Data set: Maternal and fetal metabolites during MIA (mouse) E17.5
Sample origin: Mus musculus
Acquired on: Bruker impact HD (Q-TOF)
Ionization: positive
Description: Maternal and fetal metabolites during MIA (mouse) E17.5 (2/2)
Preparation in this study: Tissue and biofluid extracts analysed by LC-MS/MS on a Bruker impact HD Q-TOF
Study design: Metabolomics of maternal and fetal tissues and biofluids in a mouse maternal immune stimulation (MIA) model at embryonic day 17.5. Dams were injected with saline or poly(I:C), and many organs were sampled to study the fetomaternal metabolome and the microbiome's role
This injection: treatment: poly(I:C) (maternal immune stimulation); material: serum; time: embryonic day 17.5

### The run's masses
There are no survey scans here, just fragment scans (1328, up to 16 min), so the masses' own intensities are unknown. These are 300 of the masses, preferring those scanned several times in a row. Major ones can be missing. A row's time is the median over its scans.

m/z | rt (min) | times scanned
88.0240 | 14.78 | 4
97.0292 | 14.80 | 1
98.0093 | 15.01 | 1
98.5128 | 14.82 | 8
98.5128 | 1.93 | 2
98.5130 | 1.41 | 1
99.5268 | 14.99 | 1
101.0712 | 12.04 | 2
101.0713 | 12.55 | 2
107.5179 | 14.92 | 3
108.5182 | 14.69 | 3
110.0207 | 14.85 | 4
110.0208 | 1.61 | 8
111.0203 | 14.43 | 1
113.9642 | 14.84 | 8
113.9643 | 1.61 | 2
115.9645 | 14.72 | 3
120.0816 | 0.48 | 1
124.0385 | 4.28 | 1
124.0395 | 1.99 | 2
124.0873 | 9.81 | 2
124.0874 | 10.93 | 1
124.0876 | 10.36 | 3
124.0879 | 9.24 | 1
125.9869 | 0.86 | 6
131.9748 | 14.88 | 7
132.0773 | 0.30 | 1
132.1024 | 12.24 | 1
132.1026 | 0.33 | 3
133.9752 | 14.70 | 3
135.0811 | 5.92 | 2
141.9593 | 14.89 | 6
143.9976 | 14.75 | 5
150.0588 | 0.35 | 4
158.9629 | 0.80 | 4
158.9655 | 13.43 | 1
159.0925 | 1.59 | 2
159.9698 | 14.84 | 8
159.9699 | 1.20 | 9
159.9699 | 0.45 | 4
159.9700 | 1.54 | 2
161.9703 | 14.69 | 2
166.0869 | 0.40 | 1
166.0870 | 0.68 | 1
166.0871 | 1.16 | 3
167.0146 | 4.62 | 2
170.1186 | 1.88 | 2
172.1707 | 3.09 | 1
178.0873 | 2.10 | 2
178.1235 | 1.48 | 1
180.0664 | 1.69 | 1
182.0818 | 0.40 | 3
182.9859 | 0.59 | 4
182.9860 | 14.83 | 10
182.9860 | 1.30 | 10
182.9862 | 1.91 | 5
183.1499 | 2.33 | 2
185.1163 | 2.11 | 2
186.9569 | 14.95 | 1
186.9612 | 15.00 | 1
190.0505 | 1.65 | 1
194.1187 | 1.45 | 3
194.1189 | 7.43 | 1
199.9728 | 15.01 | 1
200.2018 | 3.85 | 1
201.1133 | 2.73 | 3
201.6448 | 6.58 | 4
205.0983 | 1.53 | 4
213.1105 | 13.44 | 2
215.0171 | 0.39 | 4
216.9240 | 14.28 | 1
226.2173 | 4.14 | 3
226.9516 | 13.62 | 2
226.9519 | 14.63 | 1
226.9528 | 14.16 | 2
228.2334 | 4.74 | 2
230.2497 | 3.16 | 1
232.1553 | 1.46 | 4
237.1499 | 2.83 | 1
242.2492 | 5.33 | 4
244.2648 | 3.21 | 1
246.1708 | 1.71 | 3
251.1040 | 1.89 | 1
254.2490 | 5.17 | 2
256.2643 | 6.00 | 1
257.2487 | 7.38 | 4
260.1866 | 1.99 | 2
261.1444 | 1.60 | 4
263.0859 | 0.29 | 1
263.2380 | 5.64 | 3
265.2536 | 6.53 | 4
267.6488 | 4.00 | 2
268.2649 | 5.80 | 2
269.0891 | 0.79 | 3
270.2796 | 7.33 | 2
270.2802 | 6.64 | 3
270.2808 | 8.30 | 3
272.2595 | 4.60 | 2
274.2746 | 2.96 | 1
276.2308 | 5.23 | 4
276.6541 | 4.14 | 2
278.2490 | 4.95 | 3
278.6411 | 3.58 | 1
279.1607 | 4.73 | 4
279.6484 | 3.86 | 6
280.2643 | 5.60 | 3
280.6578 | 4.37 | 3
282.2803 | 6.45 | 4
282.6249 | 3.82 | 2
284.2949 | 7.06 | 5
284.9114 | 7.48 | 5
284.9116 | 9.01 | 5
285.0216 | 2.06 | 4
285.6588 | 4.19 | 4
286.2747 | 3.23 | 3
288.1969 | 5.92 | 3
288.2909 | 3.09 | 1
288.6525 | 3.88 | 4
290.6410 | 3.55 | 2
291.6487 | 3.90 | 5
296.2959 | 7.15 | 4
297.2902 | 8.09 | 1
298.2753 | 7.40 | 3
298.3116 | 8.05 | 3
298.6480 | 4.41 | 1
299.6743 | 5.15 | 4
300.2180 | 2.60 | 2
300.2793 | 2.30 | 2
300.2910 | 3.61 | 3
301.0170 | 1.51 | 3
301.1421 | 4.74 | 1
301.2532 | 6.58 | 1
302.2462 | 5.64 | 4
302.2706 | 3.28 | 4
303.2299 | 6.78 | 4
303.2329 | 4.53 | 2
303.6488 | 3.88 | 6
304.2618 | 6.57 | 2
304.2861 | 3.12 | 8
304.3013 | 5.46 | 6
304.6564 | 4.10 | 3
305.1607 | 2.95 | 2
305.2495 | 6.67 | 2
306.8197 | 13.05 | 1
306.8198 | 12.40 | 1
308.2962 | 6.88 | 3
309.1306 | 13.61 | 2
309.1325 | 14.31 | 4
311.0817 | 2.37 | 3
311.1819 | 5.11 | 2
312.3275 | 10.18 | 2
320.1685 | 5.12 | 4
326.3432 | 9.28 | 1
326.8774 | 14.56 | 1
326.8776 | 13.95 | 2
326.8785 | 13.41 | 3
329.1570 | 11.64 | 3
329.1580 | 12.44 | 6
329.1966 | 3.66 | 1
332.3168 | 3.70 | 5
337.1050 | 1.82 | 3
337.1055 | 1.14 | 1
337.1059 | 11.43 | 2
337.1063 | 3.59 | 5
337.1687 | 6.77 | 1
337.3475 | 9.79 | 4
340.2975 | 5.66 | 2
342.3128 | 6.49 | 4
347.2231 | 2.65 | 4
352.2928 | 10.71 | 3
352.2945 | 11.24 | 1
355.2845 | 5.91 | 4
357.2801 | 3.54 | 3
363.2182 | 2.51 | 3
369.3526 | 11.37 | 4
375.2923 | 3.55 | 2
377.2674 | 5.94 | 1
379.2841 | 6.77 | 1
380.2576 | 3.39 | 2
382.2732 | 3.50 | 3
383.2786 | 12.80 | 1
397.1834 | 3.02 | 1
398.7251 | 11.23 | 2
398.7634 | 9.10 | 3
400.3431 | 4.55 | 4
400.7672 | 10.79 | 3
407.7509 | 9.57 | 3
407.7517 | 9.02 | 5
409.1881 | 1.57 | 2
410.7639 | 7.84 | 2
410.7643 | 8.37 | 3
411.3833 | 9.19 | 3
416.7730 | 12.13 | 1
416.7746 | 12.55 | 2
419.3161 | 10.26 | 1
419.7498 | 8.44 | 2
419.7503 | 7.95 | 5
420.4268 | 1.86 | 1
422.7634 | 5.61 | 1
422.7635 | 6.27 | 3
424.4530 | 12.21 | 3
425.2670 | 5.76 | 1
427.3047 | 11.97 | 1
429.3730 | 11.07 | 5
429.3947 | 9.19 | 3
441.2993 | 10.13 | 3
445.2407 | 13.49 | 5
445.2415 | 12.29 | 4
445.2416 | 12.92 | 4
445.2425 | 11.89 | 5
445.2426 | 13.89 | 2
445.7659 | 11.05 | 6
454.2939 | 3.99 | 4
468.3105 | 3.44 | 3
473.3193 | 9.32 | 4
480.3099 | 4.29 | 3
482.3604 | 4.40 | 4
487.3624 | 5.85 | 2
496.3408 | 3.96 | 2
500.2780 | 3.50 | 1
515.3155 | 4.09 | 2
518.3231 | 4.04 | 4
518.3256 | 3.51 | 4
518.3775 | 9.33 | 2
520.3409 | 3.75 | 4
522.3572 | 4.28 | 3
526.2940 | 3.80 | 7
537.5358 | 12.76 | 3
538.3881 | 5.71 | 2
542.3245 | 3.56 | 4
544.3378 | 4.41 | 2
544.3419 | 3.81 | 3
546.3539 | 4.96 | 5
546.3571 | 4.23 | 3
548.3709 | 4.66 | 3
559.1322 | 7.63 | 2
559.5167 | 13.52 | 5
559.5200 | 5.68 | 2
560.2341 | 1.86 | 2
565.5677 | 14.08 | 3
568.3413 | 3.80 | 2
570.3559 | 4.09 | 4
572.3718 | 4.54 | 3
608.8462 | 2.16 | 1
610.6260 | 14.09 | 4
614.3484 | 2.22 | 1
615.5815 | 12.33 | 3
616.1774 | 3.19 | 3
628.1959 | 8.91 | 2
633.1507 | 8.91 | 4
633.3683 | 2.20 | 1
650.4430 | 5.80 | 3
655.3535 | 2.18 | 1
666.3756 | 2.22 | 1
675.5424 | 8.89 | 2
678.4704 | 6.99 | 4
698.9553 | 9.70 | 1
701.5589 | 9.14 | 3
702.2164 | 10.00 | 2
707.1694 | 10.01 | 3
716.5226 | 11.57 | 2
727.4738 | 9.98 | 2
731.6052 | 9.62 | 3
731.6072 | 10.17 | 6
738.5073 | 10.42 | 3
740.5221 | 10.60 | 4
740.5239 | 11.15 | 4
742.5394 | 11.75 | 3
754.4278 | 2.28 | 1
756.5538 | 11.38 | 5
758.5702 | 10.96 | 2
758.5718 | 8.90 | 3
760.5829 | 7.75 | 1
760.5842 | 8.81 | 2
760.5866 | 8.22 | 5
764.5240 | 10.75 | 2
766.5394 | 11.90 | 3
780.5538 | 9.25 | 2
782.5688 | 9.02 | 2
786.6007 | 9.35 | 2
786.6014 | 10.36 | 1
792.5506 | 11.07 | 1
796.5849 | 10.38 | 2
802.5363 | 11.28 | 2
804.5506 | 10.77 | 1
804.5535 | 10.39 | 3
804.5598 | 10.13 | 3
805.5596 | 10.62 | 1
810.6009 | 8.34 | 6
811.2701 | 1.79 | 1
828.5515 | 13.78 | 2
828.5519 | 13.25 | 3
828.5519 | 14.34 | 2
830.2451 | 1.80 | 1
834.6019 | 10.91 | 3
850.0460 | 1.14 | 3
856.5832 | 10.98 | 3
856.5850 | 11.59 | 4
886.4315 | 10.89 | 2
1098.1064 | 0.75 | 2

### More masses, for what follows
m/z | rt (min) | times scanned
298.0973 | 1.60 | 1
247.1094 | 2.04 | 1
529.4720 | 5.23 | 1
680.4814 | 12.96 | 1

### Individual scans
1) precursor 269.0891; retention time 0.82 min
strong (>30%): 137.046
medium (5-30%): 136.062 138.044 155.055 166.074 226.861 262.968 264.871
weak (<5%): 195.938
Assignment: [M+H]+ of C10H12N4O5, probably Inosine, O=c1nc[nH]c2c1ncn2C1OC(CO)C(O)C1O.
Annotated peaks:
  137.046 C5H5N4O+ from *n1cnc2c(=O)nc[nH]c21
Ranked candidates for C10H12N4O5 [M+H]+:
  Inosine, O=c1nc[nH]c2c1ncn2C1OC(CO)C(O)C1O: 88%
  none of these: 12%

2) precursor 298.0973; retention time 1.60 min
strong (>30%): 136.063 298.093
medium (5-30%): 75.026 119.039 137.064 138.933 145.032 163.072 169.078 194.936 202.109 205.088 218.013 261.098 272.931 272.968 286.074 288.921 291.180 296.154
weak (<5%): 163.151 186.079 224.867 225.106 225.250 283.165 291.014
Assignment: Tentatively 5'-methylthioadenosine, CSCC1OC(n2cnc3c(N)ncnc32)C(O)C1O (C11H15N5O3S, [M+H]+). Likely class: 5'-deoxyribonucleosides.
Annotated peaks:
  75.026 C3H7S+
  145.032 C6H9O2S+
  186.079 C9H8N5+
  202.109 C10H12N5+ loss of CH4O3S
Ranked candidates for C11H15N5O3S [M+H]+:
  5'-methylthioadenosine, CSCC1OC(n2cnc3c(N)ncnc32)C(O)C1O: 58%
  CSC1C(O)C(CO)OC1n1cnc2c(N)ncnc21: 7%
  none of these: 35%

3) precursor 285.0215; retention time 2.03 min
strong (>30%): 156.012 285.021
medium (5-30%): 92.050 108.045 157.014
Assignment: Level 2: Sulfachloropyridazine | C10H9ClN4O2S | [M+H]+ | n1nc(Cl)ccc1NS(=O)(=O)c1ccc(N)cc1 The spectrum does not separate it from Sulfaclozine (Nc1ccc(S(=O)(=O)Nc2cncc(Cl)n2)cc1).
Annotated peaks:
  92.050 C6H6N+
  108.045 C6H6NO+
  156.012 C6H6NO2S+
  285.021 C10H10ClN4O2S+ (precursor)

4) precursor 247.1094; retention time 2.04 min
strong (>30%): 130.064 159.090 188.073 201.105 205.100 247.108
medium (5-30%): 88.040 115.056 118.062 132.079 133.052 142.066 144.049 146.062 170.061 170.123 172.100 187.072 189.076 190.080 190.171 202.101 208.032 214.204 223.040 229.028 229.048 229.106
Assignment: [M+H]+ of C13H14N2O3, probably N-Acetyltryptophan, CC(=O)NC(Cc1c[nH]c2ccccc12)C(=O)O. Likely class: Carboxylic acids and derivatives.
Annotated peaks:
  88.040 C3H6NO2+
  115.056 C9H7+
  142.066 C10H8N+
  170.061 C11H8NO+ loss of C2H7NO2
  188.073 C11H10NO2+ from *C(Cc1c[nH]c2ccccc12)C(=O)O
  205.100 C11H13N2O2+ loss of C2H2O
  247.108 C13H15N2O3+ (precursor)
Ranked candidates for C13H14N2O3 [M+H]+:
  N-Acetyltryptophan, CC(=O)NC(Cc1c[nH]c2ccccc12)C(=O)O: 83%
  none of these: 17%

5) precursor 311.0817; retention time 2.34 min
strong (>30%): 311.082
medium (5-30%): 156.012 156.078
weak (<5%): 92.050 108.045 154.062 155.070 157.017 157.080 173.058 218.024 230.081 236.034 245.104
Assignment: Putatively Sulfadimethoxine (C12H14N4O4S, [M+H]+): COc1cc(NS(=O)(=O)c2ccc(N)cc2)nc(OC)n1 The isomer Sulfadoxine (COc1ncnc(NS(=O)(=O)c2ccc(N)cc2)c1OC) fits about as well.
Annotated peaks:
  92.050 C6H6N+
  108.045 C6H6NO+
  154.062 C6H8N3O2+
  156.012 C6H6NO2S+
  156.078 C6H10N3O2+
  218.024 C6H8N3O4S+ loss of C6H7N
  245.104 C12H13N4O2+ loss of H2O2S
  311.082 C12H15N4O4S+ (precursor)

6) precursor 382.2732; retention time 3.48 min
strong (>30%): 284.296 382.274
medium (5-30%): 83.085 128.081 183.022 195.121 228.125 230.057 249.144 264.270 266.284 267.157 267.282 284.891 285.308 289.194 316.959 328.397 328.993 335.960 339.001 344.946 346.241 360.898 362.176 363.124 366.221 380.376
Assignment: A weak lead: SPBP 18:0;O2, C18H40NO5P, [M+H]+.

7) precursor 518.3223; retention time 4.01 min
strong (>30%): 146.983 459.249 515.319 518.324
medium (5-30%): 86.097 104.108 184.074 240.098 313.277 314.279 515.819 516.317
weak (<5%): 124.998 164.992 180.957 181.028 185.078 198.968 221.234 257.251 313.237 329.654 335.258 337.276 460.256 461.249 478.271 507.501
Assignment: Likely the lipid LPC 16:0 (C24H50NO7P, [M+Na]+).
Annotated peaks:
  86.097 C5H12N+
  104.108 C5H14NO+
  146.983 C2H5NaO4P+
  164.992 C2H7NaO5P+
  313.277 C19H37O3+
  337.276 C21H37O3+
  459.249 C21H41NaO7P+ loss of C3H9N

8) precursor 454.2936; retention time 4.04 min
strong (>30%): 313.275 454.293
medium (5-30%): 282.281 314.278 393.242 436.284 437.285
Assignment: LPE 16:0, C21H44NO7P, [M+H]+; lysophosphatidylethanolamine by its class-specific fragments. Branching and the place of the chain on the backbone are not determined.
Annotated peaks:
  282.281 C18H36NO+
  313.275 C19H37O3+
  393.242 C19H38O6P+ loss of C2H7NO
  436.284 C21H43NO6P+ loss of H2O
  454.293 C21H45NO7P+ (precursor)

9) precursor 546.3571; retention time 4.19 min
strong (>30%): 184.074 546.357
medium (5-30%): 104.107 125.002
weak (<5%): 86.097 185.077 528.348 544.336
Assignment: LPC 20:3, C28H52NO7P, [M+H]+; lysophosphatidylcholine by its class-specific fragments.
Annotated peaks:
  86.097 C5H12N+
  104.107 C5H14NO+
  184.074 C5H15NO4P+
  528.348 C28H51NO6P+ loss of H2O
  546.357 C28H53NO7P+ (precursor)

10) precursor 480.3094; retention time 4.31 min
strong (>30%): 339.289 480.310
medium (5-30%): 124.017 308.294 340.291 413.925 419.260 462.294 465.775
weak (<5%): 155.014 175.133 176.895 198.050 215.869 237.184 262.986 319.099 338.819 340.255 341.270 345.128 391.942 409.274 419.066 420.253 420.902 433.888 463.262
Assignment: Lipid: LPE 18:1 (C23H46NO7P, [M+H]+). The chain is known only by its carbons and double bonds.
Annotated peaks:
  124.017 C2H7NO3P+
  175.133 C9H19O3+
  237.184 C15H25O2+
  308.294 C20H38NO+
  339.289 C21H39O3+
  341.270 C20H37O4+
  409.274 C20H42O6P+ loss of C3H5NO
  419.260 C21H40O6P+ loss of C2H7NO
  420.253 C20H39NO6P+ loss of C3H8O
  480.310 C23H47NO7P+ (precursor)

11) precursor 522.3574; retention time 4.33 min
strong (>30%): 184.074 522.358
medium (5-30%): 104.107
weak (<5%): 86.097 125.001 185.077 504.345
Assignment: LPC 18:1, C26H52NO7P, [M+H]+; lysophosphatidylcholine by its class-specific fragments. Double-bond position and branching are not determined.
Annotated peaks:
  86.097 C5H12N+
  104.107 C5H14NO+
  125.001 C2H6O4P+
  184.074 C5H15NO4P+
  504.345 C26H51NO6P+ loss of H2O
  522.358 C26H53NO7P+ (precursor)

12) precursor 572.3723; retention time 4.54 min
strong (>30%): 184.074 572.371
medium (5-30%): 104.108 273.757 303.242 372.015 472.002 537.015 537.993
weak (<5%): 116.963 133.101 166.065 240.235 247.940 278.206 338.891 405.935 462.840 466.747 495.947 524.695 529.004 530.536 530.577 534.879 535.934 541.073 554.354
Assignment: [M+H]+ of LPC 22:4, C30H54NO7P (rule-based lipid annotation). The chain is known only by its carbons and double bonds.
Annotated peaks:
  104.108 C5H14NO+
  133.101 C10H13+
  166.065 C12H8N+
  184.074 C5H15NO4P+
  572.371 C30H55NO7P+ (precursor)

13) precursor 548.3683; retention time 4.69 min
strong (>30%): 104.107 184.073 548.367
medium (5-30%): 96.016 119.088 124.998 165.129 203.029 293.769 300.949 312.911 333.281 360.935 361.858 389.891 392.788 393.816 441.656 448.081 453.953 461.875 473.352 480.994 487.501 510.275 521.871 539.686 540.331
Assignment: LPC 20:2, C28H54NO7P, [M+H]+; lysophosphatidylcholine by its class-specific fragments. The chain is known only by its carbons and double bonds.
Annotated peaks:
  104.107 C5H14NO+
  165.129 C11H17O+
  184.073 C5H15NO4P+
  333.281 C22H37O2+
  548.367 C28H55NO7P+ (precursor)

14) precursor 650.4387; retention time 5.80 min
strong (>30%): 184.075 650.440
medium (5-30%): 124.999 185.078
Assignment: A weak lead: PC 25:1;O, C33H64NO9P, [M+H]+. A better scan would help confirm this.
Annotated peaks:
  124.999 C2H6O4P+
  650.440 C33H65NO9P+ (precursor)

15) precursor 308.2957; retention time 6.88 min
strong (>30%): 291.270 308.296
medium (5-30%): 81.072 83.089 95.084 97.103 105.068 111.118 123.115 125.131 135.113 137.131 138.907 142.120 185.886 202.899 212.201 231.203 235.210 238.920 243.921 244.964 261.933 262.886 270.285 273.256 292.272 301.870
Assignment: A weak lead: FA 20:2 amide, C20H37NO, [M+H]+.

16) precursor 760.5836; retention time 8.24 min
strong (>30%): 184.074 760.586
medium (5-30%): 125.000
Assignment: Lipid: PC 34:1 (C42H82NO8P, [M+H]+). Sum composition; the individual chains are not resolved.
Annotated peaks:
  125.000 C2H6O4P+
  184.074 C5H15NO4P+
  760.586 C42H83NO8P+ (precursor)

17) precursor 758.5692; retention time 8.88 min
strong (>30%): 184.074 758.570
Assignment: phosphatidylcholine; PC 34:2; C42H80NO8P; [M+H]+.
Annotated peaks:
  184.074 C5H15NO4P+
  758.570 C42H81NO8P+ (precursor)

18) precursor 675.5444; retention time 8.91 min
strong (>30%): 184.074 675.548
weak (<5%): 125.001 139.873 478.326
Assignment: SM 32:1;O2, C37H75N2O6P, [M+H]+; sphingomyelin by its class-specific fragments. Only the total of carbons and double bonds is known.
Annotated peaks:
  125.001 C2H6O4P+
  184.074 C5H15NO4P+
  675.548 C37H76N2O6P+ (precursor)

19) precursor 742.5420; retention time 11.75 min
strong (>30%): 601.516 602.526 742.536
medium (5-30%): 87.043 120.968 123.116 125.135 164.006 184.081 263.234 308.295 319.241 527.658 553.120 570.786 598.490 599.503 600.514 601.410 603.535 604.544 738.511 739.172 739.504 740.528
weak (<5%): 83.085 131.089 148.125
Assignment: phosphatidylethanolamine; PE 36:3; C41H76NO8P; [M+H]+.
Annotated peaks:
  83.085 C6H11+
  87.043 C4H7O2+
  120.968 C2H2O4P+
  123.116 C9H15+
  308.295 C20H38NO+
  600.514 C35H71NO4P+
  602.526 C35H73NO4P+
  603.535 C39H71O4+
  742.536 C41H77NO8P+ (precursor)

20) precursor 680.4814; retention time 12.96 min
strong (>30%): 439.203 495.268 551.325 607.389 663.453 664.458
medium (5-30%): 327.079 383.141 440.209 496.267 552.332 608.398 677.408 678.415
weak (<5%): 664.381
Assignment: Likely Tris(2,4-di-tert-butylphenyl)phosphate, CC(C)(C)c1ccc(OP(=O)(Oc2ccc(C(C)(C)C)cc2C(C)(C)C)Oc2ccc(C(C)(C)C)cc2C(C)(C)C)c(C(C)(C)C)c1 or a close isomer (C42H63O4P, [M+NH4]+).
Annotated peaks:
  383.141 C22H24O4P+
  439.203 C26H32O4P+
  495.268 C30H40O4P+
  496.267 C29H39NO4P+
  607.389 C38H56O4P+ loss of C4H11N
  663.453 C42H64O4P+ loss of NH3
Ranked candidates for C42H63O4P [M+NH4]+:
  Tris(2,4-di-tert-butylphenyl)phosphate, CC(C)(C)c1ccc(OP(=O)(Oc2ccc(C(C)(C)C)cc2C(C)(C)C)Oc2ccc(C(C)(C)C)cc2C(C)(C)C)c(C(C)(C)C)c1: 39%
  none of these: 61%

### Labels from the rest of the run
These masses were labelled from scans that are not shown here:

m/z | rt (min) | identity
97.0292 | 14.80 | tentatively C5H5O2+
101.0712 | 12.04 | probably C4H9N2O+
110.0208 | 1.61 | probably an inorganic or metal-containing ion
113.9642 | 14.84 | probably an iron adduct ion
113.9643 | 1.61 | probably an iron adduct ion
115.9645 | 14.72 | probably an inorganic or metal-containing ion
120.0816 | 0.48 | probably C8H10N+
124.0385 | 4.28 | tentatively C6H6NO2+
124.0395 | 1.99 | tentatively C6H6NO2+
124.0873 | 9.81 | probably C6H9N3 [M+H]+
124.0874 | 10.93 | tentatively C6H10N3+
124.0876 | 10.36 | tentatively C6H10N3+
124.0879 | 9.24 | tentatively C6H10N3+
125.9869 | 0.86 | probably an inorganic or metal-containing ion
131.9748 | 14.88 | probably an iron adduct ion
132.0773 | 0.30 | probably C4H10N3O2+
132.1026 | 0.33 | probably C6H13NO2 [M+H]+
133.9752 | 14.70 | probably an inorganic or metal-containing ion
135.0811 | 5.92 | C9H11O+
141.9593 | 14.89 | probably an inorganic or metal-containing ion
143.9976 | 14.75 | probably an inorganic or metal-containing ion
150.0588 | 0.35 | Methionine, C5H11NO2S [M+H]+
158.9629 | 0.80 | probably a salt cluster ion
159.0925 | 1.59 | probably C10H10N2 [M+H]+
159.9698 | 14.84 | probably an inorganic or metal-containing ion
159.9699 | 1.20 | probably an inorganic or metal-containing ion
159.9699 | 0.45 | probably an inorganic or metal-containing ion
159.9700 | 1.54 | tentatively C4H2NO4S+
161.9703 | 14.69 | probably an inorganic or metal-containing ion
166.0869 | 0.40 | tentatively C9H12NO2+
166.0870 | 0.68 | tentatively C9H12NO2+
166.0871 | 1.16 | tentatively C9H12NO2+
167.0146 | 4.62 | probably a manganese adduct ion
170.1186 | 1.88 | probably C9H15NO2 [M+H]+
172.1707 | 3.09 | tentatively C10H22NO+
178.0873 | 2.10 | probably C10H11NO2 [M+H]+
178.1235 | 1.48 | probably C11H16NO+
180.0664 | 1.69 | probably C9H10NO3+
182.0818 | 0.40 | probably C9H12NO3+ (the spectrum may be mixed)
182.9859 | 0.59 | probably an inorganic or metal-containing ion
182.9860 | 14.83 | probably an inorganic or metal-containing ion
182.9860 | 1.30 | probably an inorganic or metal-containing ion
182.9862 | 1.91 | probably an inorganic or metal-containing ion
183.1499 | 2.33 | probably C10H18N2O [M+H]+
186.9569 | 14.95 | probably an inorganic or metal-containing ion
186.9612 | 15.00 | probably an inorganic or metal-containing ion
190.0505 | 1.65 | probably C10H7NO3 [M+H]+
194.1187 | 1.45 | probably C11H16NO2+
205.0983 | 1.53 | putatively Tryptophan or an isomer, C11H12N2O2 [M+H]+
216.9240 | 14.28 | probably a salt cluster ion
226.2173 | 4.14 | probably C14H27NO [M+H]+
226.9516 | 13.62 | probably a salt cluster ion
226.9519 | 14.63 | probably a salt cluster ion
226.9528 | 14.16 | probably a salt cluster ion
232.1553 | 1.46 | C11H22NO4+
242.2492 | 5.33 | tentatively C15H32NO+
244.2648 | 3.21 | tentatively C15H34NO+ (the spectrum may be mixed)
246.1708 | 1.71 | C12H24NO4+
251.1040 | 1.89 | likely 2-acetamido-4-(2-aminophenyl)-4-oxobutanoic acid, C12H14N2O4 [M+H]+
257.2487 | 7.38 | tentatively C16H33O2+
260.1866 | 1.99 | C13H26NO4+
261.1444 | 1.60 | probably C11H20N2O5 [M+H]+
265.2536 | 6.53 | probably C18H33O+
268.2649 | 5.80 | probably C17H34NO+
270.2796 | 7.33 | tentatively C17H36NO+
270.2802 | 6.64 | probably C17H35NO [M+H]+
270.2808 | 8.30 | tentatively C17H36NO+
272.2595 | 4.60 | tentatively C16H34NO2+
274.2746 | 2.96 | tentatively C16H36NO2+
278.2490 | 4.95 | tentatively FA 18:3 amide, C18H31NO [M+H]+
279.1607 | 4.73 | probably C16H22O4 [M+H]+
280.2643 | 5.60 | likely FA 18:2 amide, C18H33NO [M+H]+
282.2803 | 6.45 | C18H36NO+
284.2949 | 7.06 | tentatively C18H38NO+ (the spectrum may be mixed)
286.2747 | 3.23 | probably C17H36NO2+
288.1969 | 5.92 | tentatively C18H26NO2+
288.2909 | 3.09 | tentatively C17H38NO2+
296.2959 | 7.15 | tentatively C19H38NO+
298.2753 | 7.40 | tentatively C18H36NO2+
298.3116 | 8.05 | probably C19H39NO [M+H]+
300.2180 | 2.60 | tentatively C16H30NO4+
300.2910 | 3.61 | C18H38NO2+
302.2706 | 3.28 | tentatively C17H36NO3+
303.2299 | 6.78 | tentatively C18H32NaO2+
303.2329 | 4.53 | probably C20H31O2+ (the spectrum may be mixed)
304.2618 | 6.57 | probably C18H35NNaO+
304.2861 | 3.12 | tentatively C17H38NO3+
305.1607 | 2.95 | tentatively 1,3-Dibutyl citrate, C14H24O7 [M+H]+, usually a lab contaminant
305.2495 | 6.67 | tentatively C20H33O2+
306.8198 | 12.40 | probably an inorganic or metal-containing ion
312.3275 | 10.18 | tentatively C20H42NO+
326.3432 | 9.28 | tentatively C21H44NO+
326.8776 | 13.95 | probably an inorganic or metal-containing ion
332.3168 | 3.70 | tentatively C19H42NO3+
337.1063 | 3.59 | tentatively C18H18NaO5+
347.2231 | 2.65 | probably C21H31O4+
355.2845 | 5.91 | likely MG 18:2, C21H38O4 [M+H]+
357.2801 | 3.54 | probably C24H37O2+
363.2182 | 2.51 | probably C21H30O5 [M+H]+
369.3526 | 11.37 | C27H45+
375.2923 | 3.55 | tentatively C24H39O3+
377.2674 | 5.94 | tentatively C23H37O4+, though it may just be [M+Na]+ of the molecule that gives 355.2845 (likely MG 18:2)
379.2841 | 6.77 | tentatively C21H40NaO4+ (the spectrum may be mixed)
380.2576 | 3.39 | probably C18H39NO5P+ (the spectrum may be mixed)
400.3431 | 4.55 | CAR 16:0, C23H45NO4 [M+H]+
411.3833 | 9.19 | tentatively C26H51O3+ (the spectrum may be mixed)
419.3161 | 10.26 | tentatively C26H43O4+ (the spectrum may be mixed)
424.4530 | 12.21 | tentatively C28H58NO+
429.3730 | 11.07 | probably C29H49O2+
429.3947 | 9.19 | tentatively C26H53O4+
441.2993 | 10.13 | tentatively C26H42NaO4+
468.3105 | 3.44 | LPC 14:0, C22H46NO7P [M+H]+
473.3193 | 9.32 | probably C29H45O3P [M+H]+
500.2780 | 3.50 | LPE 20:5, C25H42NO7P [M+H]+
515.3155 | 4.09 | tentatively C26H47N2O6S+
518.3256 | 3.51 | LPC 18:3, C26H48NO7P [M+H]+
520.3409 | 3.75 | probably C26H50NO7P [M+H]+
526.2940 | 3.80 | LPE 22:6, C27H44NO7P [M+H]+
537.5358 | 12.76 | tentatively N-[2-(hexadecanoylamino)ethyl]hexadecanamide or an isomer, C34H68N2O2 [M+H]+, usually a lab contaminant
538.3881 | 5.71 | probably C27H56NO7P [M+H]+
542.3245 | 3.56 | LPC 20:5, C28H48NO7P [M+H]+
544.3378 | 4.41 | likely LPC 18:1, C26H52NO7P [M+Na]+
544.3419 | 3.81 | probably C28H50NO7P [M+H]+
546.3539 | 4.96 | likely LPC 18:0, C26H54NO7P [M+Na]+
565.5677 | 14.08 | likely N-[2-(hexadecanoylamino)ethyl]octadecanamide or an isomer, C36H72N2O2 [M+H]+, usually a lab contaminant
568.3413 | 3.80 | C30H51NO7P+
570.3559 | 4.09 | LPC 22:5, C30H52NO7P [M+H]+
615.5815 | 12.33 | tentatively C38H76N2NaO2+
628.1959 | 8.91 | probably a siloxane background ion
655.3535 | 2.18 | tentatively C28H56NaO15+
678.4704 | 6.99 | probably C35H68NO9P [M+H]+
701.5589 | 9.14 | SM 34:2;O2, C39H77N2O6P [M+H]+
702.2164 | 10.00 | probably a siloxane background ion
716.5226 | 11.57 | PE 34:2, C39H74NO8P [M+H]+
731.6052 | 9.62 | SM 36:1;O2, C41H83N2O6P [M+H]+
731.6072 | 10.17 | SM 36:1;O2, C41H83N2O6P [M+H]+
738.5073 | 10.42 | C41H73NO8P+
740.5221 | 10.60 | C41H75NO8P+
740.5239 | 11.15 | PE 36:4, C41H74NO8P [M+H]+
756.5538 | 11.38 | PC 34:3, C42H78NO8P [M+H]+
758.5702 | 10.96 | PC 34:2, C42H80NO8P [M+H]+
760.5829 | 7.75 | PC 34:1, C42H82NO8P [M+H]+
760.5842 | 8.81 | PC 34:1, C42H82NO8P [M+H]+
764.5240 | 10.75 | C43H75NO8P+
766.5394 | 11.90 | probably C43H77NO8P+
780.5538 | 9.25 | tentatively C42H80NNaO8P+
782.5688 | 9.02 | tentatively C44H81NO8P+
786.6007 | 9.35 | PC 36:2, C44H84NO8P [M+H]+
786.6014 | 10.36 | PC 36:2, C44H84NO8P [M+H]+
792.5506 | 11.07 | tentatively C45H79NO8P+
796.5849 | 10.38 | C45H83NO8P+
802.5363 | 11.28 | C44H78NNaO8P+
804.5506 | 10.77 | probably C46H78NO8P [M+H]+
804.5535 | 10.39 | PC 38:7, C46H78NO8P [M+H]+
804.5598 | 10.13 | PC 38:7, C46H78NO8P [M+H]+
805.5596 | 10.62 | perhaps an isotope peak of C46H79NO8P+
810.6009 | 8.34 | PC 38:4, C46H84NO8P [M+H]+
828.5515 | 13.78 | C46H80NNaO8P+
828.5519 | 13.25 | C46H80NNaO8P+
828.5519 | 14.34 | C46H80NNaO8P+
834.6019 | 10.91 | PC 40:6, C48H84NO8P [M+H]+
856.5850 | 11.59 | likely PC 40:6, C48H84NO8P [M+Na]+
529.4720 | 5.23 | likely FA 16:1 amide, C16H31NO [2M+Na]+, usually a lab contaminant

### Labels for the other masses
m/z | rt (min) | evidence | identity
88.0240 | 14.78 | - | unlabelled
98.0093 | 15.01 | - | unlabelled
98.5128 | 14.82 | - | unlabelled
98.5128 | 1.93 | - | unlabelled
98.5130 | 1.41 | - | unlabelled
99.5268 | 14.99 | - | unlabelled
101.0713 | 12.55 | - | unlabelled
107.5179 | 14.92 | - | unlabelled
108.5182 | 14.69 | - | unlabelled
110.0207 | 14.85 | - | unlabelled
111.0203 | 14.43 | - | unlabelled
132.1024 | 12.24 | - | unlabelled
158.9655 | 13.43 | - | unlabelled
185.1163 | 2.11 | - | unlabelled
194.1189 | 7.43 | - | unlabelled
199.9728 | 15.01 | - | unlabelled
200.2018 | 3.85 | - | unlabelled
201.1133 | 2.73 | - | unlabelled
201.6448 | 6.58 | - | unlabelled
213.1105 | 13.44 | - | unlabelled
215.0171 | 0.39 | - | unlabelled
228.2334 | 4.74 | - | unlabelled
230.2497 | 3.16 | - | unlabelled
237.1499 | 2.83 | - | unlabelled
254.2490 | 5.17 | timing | probably [M+H]+ of the molecule that gives 529.4720 (likely FA 16:1 amide), usually a lab contaminant
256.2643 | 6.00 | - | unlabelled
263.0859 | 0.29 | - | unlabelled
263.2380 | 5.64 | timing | probably [M+H-NH3]+ of the molecule that gives 280.2643 (likely FA 18:2 amide)
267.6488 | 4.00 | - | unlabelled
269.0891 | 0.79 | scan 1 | likely Inosine, C10H12N4O5 [M+H]+
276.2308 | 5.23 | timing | probably [M+Na]+ of the molecule that gives 529.4720 (likely FA 16:1 amide), usually a lab contaminant
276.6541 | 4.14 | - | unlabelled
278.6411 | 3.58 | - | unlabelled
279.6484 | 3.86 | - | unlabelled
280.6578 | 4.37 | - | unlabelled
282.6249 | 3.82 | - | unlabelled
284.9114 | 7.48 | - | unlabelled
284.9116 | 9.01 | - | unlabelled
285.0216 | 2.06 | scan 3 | putatively Sulfachloropyridazine or an isomer, C10H9ClN4O2S [M+H]+, often an added standard
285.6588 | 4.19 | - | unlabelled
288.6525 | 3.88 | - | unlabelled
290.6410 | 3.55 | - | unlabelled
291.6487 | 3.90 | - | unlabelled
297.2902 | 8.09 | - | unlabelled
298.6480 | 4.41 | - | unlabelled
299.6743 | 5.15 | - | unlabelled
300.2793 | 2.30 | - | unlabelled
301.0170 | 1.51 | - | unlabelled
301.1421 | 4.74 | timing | probably [M+Na]+ of the molecule that gives 279.1607 (C16H22O4)
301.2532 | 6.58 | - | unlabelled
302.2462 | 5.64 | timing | probably [M+Na]+ of the molecule that gives 280.2643 (likely FA 18:2 amide)
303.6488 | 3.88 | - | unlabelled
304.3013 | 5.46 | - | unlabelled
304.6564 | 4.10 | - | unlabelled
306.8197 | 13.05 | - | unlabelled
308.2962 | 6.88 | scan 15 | tentatively FA 20:2 amide, C20H37NO [M+H]+
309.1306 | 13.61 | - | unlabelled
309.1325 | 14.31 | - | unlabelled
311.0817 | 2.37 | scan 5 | putatively Sulfadimethoxine or an isomer, C12H14N4O4S [M+H]+, often an added standard
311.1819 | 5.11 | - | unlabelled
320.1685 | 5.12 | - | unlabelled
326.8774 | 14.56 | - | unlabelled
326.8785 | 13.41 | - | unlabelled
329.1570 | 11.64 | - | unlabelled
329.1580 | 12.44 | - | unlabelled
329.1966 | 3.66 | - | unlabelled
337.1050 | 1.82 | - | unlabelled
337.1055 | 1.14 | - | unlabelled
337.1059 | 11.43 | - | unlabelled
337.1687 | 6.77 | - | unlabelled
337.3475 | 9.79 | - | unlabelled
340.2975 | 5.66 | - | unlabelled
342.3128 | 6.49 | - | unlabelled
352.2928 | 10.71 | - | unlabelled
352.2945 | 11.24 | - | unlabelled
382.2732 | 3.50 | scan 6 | tentatively SPBP 18:0;O2, C18H40NO5P [M+H]+
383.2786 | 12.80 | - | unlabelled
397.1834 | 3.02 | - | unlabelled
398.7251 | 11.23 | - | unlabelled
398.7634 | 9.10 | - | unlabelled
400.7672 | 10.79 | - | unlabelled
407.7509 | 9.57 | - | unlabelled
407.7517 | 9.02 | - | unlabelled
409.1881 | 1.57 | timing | probably [2M+H]+ of the molecule that gives 205.0983 (putatively Tryptophan or an isomer)
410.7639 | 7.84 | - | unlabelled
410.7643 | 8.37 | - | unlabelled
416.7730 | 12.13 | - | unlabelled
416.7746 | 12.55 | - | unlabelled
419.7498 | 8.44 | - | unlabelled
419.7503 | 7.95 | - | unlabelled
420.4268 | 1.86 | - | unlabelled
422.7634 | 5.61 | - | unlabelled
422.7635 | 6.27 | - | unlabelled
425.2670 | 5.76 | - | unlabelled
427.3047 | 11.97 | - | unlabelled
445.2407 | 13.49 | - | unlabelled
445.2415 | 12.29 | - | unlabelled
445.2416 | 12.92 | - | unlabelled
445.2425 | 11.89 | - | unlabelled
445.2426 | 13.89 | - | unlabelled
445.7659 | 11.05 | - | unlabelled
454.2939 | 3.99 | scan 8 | LPE 16:0, C21H44NO7P [M+H]+
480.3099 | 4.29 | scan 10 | LPE 18:1, C23H46NO7P [M+H]+
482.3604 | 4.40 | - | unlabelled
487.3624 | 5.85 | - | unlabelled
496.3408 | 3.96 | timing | probably [M+H]+ of the molecule that gives 518.3231 (likely LPC 16:0)
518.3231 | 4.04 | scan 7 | likely LPC 16:0, C24H50NO7P [M+Na]+
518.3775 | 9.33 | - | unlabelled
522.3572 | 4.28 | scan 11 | LPC 18:1, C26H52NO7P [M+H]+
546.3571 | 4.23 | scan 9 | LPC 20:3, C28H52NO7P [M+H]+
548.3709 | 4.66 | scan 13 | LPC 20:2, C28H54NO7P [M+H]+
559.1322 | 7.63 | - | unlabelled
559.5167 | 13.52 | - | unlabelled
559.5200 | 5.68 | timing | probably [2M+H]+ of the molecule that gives 280.2643 (likely FA 18:2 amide)
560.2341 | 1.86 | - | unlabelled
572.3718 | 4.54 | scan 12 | LPC 22:4, C30H54NO7P [M+H]+
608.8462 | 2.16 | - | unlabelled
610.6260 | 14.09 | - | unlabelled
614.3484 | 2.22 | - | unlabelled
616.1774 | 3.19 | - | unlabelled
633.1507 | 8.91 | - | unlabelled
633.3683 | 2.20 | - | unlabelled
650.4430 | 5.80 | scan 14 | tentatively PC 25:1;O, C33H64NO9P [M+H]+
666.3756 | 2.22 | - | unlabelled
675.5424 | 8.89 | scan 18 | SM 32:1;O2, C37H75N2O6P [M+H]+
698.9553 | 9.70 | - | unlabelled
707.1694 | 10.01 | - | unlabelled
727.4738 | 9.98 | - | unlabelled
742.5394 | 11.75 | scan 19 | PE 36:3, C41H76NO8P [M+H]+
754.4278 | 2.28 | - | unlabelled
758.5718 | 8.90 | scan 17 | PC 34:2, C42H80NO8P [M+H]+
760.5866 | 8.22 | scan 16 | PC 34:1, C42H82NO8P [M+H]+
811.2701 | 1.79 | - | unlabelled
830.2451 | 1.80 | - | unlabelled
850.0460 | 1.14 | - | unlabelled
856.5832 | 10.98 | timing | probably [M+Na]+ of the molecule that gives 834.6019 (PC 40:6)
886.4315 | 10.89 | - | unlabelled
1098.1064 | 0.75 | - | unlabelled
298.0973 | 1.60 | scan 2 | tentatively 5'-methylthioadenosine, C11H15N5O3S [M+H]+
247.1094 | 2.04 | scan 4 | likely N-Acetyltryptophan, C13H14N2O3 [M+H]+
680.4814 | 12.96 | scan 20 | likely Tris(2,4-di-tert-butylphenyl)phosphate or an isomer, C42H63O4P [M+NH4]+, usually a lab contaminant

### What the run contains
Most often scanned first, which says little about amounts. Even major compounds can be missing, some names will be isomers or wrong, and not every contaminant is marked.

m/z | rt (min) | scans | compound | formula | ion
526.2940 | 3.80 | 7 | LPE 22:6 | C27H44NO7P | [M+H]+
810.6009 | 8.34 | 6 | PC 38:4 | C46H84NO8P | [M+H]+
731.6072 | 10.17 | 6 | SM 36:1;O2 | C41H83N2O6P | [M+H]+
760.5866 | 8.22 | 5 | PC 34:1 | C42H82NO8P | [M+H]+
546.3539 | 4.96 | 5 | likely LPC 18:0 | C26H54NO7P | [M+Na]+
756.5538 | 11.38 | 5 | PC 34:3 | C42H78NO8P | [M+H]+
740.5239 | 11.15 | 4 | PE 36:4 | C41H74NO8P | [M+H]+
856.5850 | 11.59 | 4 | likely PC 40:6 | C48H84NO8P | [M+Na]+
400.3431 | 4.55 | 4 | CAR 16:0 | C23H45NO4 | [M+H]+
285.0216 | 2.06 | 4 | putatively Sulfachloropyridazine or an isomer, often an added standard | C10H9ClN4O2S | [M+H]+
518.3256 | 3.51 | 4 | LPC 18:3 | C26H48NO7P | [M+H]+
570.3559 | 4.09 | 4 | LPC 22:5 | C30H52NO7P | [M+H]+
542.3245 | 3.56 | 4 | LPC 20:5 | C28H48NO7P | [M+H]+
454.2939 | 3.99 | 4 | LPE 16:0 | C21H44NO7P | [M+H]+
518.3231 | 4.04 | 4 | likely LPC 16:0 | C24H50NO7P | [M+Na]+
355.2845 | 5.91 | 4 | likely MG 18:2 | C21H38O4 | [M+H]+
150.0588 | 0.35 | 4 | Methionine | C5H11NO2S | [M+H]+
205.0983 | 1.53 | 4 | putatively Tryptophan or an isomer | C11H12N2O2 | [M+H]+
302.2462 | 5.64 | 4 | likely FA 18:2 amide | C18H33NO | probably [M+Na]+
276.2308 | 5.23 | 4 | likely FA 16:1 amide, usually a lab contaminant | C16H31NO | probably [M+Na]+
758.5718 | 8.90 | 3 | PC 34:2 | C42H80NO8P | [M+H]+
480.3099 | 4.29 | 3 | LPE 18:1 | C23H46NO7P | [M+H]+
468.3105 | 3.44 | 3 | LPC 14:0 | C22H46NO7P | [M+H]+
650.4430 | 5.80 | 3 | tentatively PC 25:1;O | C33H64NO9P | [M+H]+
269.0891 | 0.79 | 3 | likely Inosine | C10H12N4O5 | [M+H]+
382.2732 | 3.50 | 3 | tentatively SPBP 18:0;O2 | C18H40NO5P | [M+H]+
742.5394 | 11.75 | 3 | PE 36:3 | C41H76NO8P | [M+H]+
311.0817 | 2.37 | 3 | putatively Sulfadimethoxine or an isomer, often an added standard | C12H14N4O4S | [M+H]+
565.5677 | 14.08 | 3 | likely N-[2-(hexadecanoylamino)ethyl]octadecanamide or an isomer, usually a lab contaminant | C36H72N2O2 | [M+H]+
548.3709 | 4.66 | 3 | LPC 20:2 | C28H54NO7P | [M+H]+
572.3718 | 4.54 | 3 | LPC 22:4 | C30H54NO7P | [M+H]+
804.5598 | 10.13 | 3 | PC 38:7 | C46H78NO8P | [M+H]+
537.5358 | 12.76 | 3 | tentatively N-[2-(hexadecanoylamino)ethyl]hexadecanamide or an isomer, usually a lab contaminant | C34H68N2O2 | [M+H]+
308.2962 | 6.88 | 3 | tentatively FA 20:2 amide | C20H37NO | [M+H]+
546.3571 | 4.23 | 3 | LPC 20:3 | C28H52NO7P | [M+H]+
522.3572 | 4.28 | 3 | LPC 18:1 | C26H52NO7P | [M+H]+
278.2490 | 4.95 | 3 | tentatively FA 18:3 amide | C18H31NO | [M+H]+
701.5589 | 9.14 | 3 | SM 34:2;O2 | C39H77N2O6P | [M+H]+
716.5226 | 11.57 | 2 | PE 34:2 | C39H74NO8P | [M+H]+
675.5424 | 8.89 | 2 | SM 32:1;O2 | C37H75N2O6P | [M+H]+
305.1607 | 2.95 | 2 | tentatively 1,3-Dibutyl citrate, usually a lab contaminant | C14H24O7 | [M+H]+
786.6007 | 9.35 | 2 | PC 36:2 | C44H84NO8P | [M+H]+
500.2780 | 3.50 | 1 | LPE 20:5 | C25H42NO7P | [M+H]+
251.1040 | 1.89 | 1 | likely 2-acetamido-4-(2-aminophenyl)-4-oxobutanoic acid | C12H14N2O4 | [M+H]+
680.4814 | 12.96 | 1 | likely Tris(2,4-di-tert-butylphenyl)phosphate or an isomer, usually a lab contaminant | C42H63O4P | [M+NH4]+
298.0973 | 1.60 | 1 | tentatively 5'-methylthioadenosine | C11H15N5O3S | [M+H]+
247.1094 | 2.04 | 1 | likely N-Acetyltryptophan | C13H14N2O3 | [M+H]+